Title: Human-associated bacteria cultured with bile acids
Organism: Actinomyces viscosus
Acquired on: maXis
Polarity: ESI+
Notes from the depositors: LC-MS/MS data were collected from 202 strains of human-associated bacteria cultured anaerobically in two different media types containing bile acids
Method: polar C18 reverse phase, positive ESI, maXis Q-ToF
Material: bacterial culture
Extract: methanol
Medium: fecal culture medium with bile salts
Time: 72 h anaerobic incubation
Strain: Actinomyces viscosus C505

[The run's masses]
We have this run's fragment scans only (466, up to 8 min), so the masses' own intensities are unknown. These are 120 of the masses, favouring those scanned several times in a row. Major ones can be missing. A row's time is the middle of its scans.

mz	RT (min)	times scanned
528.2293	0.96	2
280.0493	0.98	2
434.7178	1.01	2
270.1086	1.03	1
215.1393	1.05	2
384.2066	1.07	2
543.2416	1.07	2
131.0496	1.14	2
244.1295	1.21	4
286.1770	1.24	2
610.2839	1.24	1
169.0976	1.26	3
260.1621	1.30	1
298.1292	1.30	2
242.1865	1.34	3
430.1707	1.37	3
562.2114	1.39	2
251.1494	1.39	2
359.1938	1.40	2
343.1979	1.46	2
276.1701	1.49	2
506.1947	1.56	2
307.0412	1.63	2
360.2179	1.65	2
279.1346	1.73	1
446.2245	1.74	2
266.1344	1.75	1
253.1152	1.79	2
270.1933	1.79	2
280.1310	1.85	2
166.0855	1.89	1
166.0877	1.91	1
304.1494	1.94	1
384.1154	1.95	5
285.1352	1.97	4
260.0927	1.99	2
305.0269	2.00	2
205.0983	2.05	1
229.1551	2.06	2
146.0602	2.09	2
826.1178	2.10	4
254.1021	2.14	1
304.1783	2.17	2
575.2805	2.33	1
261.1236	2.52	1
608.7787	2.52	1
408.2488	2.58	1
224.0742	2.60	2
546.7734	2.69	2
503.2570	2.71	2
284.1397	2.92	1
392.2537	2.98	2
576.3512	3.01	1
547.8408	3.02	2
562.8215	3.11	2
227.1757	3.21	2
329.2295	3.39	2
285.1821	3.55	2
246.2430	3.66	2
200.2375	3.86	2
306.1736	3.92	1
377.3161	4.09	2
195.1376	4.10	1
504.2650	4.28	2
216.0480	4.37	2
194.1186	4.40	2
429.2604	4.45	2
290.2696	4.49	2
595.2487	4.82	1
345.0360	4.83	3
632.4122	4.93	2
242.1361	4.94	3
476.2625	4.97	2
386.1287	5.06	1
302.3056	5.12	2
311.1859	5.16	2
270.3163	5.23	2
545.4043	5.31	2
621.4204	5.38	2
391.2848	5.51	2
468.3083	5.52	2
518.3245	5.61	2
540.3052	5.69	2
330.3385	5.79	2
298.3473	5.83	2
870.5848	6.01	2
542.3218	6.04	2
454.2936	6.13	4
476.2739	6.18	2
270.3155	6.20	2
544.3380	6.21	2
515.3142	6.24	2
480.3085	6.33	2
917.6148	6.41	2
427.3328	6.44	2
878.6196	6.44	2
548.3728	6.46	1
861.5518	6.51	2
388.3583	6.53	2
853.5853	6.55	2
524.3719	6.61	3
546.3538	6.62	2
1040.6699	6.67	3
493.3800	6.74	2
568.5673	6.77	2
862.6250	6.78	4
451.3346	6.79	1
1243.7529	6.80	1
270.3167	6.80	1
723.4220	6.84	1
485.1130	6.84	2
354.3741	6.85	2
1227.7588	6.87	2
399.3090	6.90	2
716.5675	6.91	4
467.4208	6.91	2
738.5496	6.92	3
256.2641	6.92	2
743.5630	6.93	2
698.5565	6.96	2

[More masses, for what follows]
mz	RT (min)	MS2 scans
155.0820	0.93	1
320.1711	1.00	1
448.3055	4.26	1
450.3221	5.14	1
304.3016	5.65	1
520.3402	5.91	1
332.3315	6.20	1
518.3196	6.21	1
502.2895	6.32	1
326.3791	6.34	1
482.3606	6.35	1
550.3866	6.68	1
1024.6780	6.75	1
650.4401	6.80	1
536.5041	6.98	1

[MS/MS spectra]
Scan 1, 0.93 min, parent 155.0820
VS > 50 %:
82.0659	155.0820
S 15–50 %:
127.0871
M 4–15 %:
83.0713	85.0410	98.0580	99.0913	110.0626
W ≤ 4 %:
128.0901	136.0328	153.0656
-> Neutral losses: CO to 127.0871. Assigned product ions: 127.0871 C6H11N2O+, 99.0913 C5H11N2+, 82.0659 C5H8N+. [M+H]+ of C7H10N2O2; probably Cyclo-prolylglycine, O=C1NCC(=O)N2CCCC12 or a near isomer. Likely class: Carboxylic acids and derivatives.

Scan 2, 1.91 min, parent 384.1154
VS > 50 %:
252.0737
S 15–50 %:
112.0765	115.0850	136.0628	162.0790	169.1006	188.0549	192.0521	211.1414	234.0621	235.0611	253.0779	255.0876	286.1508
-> Neutral losses: C5H8O4 to 252.0737. [M+H]+ of C14H17N5O8, probably S-N6-succinyladenosine, O=C(O)CC(Nc1ncnc2c1ncn2C1OC(CO)C(O)C1O)C(=O)O.
Chance of each structure for C14H17N5O8 [M+H]+:
S-N6-succinyladenosine, O=C(O)CC(Nc1ncnc2c1ncn2C1OC(CO)C(O)C1O)C(=O)O, p=0.87
none of these, p=0.13

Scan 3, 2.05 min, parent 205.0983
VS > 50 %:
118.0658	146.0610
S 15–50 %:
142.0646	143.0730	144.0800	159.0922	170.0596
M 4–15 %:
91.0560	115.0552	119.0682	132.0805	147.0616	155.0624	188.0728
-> Assigned product ions: 146.0610 C9H8NO+, 118.0658 C8H8N+. Level 2: Tryptophan | C11H12N2O2 | [M+H]+ | NC(Cc1c[nH]c2ccccc12)C(=O)O. Belongs to Indoles and derivatives.

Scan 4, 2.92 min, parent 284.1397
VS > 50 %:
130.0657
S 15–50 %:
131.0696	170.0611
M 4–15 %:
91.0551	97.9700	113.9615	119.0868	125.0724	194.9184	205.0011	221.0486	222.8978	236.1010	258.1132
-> Assigned product ions: 170.0611 C11H8NO+, 130.0657 C9H8N+. [M+H]+ of C16H17N3O2; a weak lead is cyclo(L-Trp-L-Pro), O=C1NC(Cc2c[nH]c3ccccc23)C(=O)N2CCCC12 or something close to it. Likely class: Indoles and derivatives.

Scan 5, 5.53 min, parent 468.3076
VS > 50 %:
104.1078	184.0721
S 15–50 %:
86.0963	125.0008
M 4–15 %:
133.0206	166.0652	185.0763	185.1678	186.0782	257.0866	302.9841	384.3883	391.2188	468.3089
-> Lipid: LPC 14:0 (C22H46NO7P, [M+H]+). The spectrum gives chain length, not branching or attachment site.

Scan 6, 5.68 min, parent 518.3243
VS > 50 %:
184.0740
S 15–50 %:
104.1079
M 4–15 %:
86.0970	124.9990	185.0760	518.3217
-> [M+H]+ of LPC 18:3, C26H48NO7P (rule-based lipid annotation). The chain is known only by its carbons and double bonds.

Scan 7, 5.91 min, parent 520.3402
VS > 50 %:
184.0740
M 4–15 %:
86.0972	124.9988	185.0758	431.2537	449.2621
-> Level 3: LPC 18:2 | C26H50NO7P | [M+H]+.

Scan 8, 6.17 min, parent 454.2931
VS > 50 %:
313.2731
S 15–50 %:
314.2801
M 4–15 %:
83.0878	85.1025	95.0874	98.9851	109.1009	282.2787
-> Lipid: LPE 16:0 (C21H44NO7P, [M+H]+).

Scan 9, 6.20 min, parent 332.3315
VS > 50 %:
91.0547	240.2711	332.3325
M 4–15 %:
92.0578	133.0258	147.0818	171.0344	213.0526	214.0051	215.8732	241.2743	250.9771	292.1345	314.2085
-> [M]+ of C23H42N; a weak lead is Benzyl-dimethyl-tetradecylammonium, CCCCCCCCCCCCCC[N+](C)(C)Cc1ccccc1 or something close to it. Likely class: Benzene and substituted derivatives. This scan alone may not settle the call.

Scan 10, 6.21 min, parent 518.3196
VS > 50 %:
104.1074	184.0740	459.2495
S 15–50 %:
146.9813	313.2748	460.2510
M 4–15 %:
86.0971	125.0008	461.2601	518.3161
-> Fragment formulas: 459.2495 C21H41NaO7P+, 313.2748 C19H37O3+, 146.9813 C2H5NaO4P+, 104.1074 C5H14NO+, 86.0971 C5H12N+. C24H50NO7P, [M+Na]+: LPC 16:0 or an isomer (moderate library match). The spectrum gives chain length, not branching or attachment site. Compound class: lysophosphatidylcholine.

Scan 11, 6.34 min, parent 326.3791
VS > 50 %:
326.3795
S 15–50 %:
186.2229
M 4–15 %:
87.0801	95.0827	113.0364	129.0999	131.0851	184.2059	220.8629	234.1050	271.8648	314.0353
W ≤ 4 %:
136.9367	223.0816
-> [M]+ of C22H48N; a weak lead is Didecyl-dimethylammonium, CCCCCCCCCC[N+](C)(C)CCCCCCCCCC or something close to it.

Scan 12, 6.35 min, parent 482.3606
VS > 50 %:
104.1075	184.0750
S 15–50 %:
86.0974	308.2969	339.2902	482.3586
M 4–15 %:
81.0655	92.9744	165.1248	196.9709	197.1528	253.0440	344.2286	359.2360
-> Probably LPC O-16:0, C24H52NO6P, as [M+H]+. This scan alone may not settle the call.

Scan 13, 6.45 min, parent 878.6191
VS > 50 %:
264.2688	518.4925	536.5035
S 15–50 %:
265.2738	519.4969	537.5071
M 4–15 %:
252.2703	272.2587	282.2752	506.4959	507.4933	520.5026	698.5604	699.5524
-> Assigned product ions: 698.5604 C40H76NO8+, 536.5035 C34H66NO3+, 518.4925 C34H64NO2+, 506.4959 C33H64NO2+, 264.2688 C18H34N+, 252.2703 C17H34N+. Tentatively the lipid Hex2Cer 34:1;O3 (C46H87NO14, [M+H]+).

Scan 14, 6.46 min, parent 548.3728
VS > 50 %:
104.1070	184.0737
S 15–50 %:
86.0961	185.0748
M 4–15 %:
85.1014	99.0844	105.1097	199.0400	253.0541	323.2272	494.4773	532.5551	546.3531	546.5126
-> Peaks explained: 199.0400 C12H7O3+, 184.0737 C5H15NO4P+, 104.1070 C5H14NO+, 86.0961 C5H12N+, 85.1014 C6H13+. [M+H]+ of LPC 20:2, C28H54NO7P (rule-based lipid annotation).

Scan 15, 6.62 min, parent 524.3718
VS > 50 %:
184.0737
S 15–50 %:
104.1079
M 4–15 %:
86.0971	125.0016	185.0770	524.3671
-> Fragment formulas: 184.0737 C5H15NO4P+, 104.1079 C5H14NO+. Level 3: LPC 18:0 | C26H54NO7P | [M+H]+. Branching and the place of the chain on the backbone are not determined.

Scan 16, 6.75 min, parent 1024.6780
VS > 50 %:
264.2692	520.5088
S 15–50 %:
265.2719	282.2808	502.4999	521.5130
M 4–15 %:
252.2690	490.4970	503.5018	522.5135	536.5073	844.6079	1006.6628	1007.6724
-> [M+H]+ of C52H97NO18; a weak lead is iGb3Cer d18:1/16:0, CCCCCCCCCCCCCC=CC(O)C(COC1OC(CO)C(OC2OC(CO)C(O)C(OC3OC(CO)C(O)C(O)C3O)C2O)C(O)C1O)NC(=O)CCCCCCCCCCCCCCC or something close to it.

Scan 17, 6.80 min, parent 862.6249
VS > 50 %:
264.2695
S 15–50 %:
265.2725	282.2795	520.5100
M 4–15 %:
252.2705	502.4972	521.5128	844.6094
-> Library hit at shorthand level: Hex2Cer 18:1;O2/16:0 | C46H87NO13 | [M+H]+. Double-bond positions are not determined. Class: dihexosylceramide.

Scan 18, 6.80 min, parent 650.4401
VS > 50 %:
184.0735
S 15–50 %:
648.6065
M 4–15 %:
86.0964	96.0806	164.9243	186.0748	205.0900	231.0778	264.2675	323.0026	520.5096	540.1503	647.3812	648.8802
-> Fragment formulas: 231.0778 C10H16O4P+, 184.0735 C5H15NO4P+, 96.0806 C6H10N+, 86.0964 C5H12N+. Probably PC 25:1;O, C33H64NO9P, as [M+H]+.

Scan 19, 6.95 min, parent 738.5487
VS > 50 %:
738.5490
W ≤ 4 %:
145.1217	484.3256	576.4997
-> Neutral losses: C6H10O5 to 576.4997. Probably HexCer 34:1;O3, C40H77NO9, as [M+Na]+.

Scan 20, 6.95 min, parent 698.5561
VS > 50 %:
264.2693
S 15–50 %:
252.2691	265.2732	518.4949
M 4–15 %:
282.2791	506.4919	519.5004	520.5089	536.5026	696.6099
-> [M+H]+ of HexCer 18:1;O2/16:1, C40H75NO8 (rule-based lipid annotation).

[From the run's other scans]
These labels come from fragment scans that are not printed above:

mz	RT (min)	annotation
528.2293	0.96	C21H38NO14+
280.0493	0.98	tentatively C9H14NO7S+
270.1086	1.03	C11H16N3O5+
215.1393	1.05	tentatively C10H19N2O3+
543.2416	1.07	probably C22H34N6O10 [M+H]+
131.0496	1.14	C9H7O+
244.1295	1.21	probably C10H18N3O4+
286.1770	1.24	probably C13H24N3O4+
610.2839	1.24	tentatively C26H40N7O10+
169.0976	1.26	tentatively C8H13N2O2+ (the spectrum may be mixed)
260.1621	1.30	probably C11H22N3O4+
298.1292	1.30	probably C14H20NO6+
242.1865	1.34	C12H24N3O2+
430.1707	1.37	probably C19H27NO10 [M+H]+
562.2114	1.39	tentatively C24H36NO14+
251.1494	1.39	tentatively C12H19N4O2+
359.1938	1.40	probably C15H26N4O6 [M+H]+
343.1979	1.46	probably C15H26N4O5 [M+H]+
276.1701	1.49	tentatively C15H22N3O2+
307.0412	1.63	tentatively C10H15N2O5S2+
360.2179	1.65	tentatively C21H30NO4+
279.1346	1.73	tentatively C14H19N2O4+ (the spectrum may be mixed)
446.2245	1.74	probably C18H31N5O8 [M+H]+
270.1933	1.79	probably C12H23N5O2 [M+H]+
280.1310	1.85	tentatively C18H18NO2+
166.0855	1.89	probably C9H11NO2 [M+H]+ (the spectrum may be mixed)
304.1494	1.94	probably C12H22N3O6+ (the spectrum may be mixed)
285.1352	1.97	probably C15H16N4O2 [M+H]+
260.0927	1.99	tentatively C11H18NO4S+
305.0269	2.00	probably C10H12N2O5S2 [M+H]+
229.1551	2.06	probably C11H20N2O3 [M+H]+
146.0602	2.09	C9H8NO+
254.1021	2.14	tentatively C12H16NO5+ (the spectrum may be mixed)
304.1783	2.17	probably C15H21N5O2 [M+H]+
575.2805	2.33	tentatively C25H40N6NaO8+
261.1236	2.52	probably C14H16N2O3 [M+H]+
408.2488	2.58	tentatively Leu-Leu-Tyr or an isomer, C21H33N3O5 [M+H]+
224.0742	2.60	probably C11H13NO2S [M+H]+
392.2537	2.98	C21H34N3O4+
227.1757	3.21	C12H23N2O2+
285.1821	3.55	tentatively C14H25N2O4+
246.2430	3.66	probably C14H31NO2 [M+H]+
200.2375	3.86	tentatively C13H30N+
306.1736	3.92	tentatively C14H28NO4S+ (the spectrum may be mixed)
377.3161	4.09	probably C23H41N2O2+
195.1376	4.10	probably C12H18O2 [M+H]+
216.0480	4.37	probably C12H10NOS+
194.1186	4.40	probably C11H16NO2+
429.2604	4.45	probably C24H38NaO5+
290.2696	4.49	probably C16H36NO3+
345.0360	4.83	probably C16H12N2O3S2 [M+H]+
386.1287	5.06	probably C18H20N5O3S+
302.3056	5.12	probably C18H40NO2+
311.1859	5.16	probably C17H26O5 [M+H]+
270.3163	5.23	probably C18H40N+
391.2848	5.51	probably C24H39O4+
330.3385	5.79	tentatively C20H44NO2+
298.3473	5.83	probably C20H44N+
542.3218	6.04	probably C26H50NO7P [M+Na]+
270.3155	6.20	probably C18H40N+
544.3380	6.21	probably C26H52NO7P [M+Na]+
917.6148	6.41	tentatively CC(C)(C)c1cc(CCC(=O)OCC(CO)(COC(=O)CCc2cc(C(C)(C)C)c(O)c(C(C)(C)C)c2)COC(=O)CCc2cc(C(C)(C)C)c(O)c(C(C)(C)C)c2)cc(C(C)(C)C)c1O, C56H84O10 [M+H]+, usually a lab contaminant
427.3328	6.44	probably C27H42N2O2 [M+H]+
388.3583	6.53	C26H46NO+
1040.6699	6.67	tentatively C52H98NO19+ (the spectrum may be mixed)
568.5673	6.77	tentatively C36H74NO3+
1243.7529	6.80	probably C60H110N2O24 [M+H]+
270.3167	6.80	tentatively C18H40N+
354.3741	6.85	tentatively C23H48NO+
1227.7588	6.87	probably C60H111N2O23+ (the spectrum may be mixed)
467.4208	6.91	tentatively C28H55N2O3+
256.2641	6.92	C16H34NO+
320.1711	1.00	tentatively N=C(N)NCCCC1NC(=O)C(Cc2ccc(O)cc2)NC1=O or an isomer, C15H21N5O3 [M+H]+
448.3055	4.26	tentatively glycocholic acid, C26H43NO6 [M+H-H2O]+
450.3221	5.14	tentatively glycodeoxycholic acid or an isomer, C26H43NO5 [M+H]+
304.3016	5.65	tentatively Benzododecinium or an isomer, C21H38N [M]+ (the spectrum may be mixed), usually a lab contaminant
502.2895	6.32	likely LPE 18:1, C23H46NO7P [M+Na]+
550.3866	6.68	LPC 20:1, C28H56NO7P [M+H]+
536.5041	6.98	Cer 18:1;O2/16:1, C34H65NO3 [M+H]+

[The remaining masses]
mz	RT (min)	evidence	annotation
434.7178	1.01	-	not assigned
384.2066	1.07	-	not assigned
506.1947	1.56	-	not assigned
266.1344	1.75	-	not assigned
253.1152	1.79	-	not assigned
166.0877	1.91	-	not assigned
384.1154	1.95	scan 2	likely S-N6-succinyladenosine, C14H17N5O8 [M+H]+
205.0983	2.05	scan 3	putatively Tryptophan, C11H12N2O2 [M+H]+
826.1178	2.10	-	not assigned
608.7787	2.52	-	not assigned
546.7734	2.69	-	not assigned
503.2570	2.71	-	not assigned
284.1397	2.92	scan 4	tentatively cyclo(L-Trp-L-Pro) or an isomer, C16H17N3O2 [M+H]+
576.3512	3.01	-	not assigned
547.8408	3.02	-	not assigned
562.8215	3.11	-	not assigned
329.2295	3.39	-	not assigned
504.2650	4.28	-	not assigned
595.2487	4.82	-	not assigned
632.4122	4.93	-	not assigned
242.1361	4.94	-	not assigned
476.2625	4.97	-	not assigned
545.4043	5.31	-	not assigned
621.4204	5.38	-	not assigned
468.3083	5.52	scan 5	LPC 14:0, C22H46NO7P [M+H]+
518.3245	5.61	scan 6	LPC 18:3, C26H48NO7P [M+H]+
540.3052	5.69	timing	probably [M+Na]+ of the molecule that gives 518.3245 (LPC 18:3)
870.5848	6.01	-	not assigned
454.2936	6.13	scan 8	LPE 16:0, C21H44NO7P [M+H]+
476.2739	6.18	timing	probably [M+Na]+ of the molecule that gives 454.2936 (LPE 16:0)
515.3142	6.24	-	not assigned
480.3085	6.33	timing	probably [M+H]+ of the molecule that gives 502.2895 (likely LPE 18:1)
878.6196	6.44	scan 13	tentatively Hex2Cer 34:1;O3, C46H87NO14 [M+H]+
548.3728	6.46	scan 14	LPC 20:2, C28H54NO7P [M+H]+
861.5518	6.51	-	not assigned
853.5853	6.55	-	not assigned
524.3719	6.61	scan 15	LPC 18:0, C26H54NO7P [M+H]+
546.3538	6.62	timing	probably [M+Na]+ of the molecule that gives 524.3719 (LPC 18:0)
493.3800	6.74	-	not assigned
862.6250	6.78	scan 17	putatively Hex2Cer 18:1;O2/16:0, C46H87NO13 [M+H]+
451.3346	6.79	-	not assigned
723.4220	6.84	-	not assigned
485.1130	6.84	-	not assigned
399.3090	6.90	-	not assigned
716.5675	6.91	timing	probably [M+H]+ of the molecule that gives 738.5496 (likely HexCer 34:1;O3)
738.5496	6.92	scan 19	likely HexCer 34:1;O3, C40H77NO9 [M+Na]+
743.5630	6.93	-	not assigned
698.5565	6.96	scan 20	HexCer 18:1;O2/16:1, C40H75NO8 [M+H]+
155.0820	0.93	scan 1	likely Cyclo-prolylglycine or an isomer, C7H10N2O2 [M+H]+
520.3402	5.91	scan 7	LPC 18:2, C26H50NO7P [M+H]+
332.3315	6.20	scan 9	tentatively Benzyl-dimethyl-tetradecylammonium or an isomer, C23H42N [M]+, usually a lab contaminant
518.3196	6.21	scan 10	tentatively LPC 16:0 or an isomer, C24H50NO7P [M+Na]+
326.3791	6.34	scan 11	tentatively Didecyl-dimethylammonium or an isomer, C22H48N [M]+, usually a lab contaminant
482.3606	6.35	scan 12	likely LPC O-16:0, C24H52NO6P [M+H]+
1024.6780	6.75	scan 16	tentatively iGb3Cer d18:1/16:0 or an isomer, C52H97NO18 [M+H]+
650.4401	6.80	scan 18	likely PC 25:1;O, C33H64NO9P [M+H]+

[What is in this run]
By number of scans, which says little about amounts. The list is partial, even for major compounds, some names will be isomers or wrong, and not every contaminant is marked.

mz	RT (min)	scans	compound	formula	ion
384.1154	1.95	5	likely S-N6-succinyladenosine	C14H17N5O8	[M+H]+
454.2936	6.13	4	LPE 16:0	C21H44NO7P	[M+H]+
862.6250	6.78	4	putatively Hex2Cer 18:1;O2/16:0	C46H87NO13	[M+H]+
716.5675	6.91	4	likely HexCer 34:1;O3	C40H77NO9	probably [M+H]+
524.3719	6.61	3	LPC 18:0	C26H54NO7P	[M+H]+
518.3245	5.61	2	LPC 18:3	C26H48NO7P	[M+H]+
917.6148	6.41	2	tentatively CC(C)(C)c1cc(CCC(=O)OCC(CO)(COC(=O)CCc2cc(C(C)(C)C)c(O)c(C(C)(C)C)c2)COC(=O)CCc2cc(C(C)(C)C)c(O)c(C(C)(C)C)c2)cc(C(C)(C)C)c1O, usually a lab contaminant	C56H84O10	[M+H]+
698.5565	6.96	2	HexCer 18:1;O2/16:1	C40H75NO8	[M+H]+
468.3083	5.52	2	LPC 14:0	C22H46NO7P	[M+H]+
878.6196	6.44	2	tentatively Hex2Cer 34:1;O3	C46H87NO14	[M+H]+
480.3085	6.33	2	likely LPE 18:1	C23H46NO7P	probably [M+H]+
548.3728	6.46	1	LPC 20:2	C28H54NO7P	[M+H]+
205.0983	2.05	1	putatively Tryptophan	C11H12N2O2	[M+H]+
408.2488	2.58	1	tentatively Leu-Leu-Tyr or an isomer	C21H33N3O5	[M+H]+
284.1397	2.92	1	tentatively cyclo(L-Trp-L-Pro) or an isomer	C16H17N3O2	[M+H]+
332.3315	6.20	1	tentatively Benzyl-dimethyl-tetradecylammonium or an isomer, usually a lab contaminant	C23H42N	[M]+
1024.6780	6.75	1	tentatively iGb3Cer d18:1/16:0 or an isomer	C52H97NO18	[M+H]+
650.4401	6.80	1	likely PC 25:1;O	C33H64NO9P	[M+H]+
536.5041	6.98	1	Cer 18:1;O2/16:1	C34H65NO3	[M+H]+
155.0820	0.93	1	likely Cyclo-prolylglycine or an isomer	C7H10N2O2	[M+H]+
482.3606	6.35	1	likely LPC O-16:0	C24H52NO6P	[M+H]+
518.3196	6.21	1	tentatively LPC 16:0 or an isomer	C24H50NO7P	[M+Na]+
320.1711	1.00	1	tentatively N=C(N)NCCCC1NC(=O)C(Cc2ccc(O)cc2)NC1=O or an isomer	C15H21N5O3	[M+H]+
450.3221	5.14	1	tentatively glycodeoxycholic acid or an isomer	C26H43NO5	[M+H]+
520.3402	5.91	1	LPC 18:2	C26H50NO7P	[M+H]+
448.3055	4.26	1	tentatively glycocholic acid	C26H43NO6	[M+H-H2O]+
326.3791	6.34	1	tentatively Didecyl-dimethylammonium or an isomer, usually a lab contaminant	C22H48N	[M]+
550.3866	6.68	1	LPC 20:1	C28H56NO7P	[M+H]+
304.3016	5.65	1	tentatively Benzododecinium or an isomer (the spectrum may be mixed), usually a lab contaminant	C21H38N	[M]+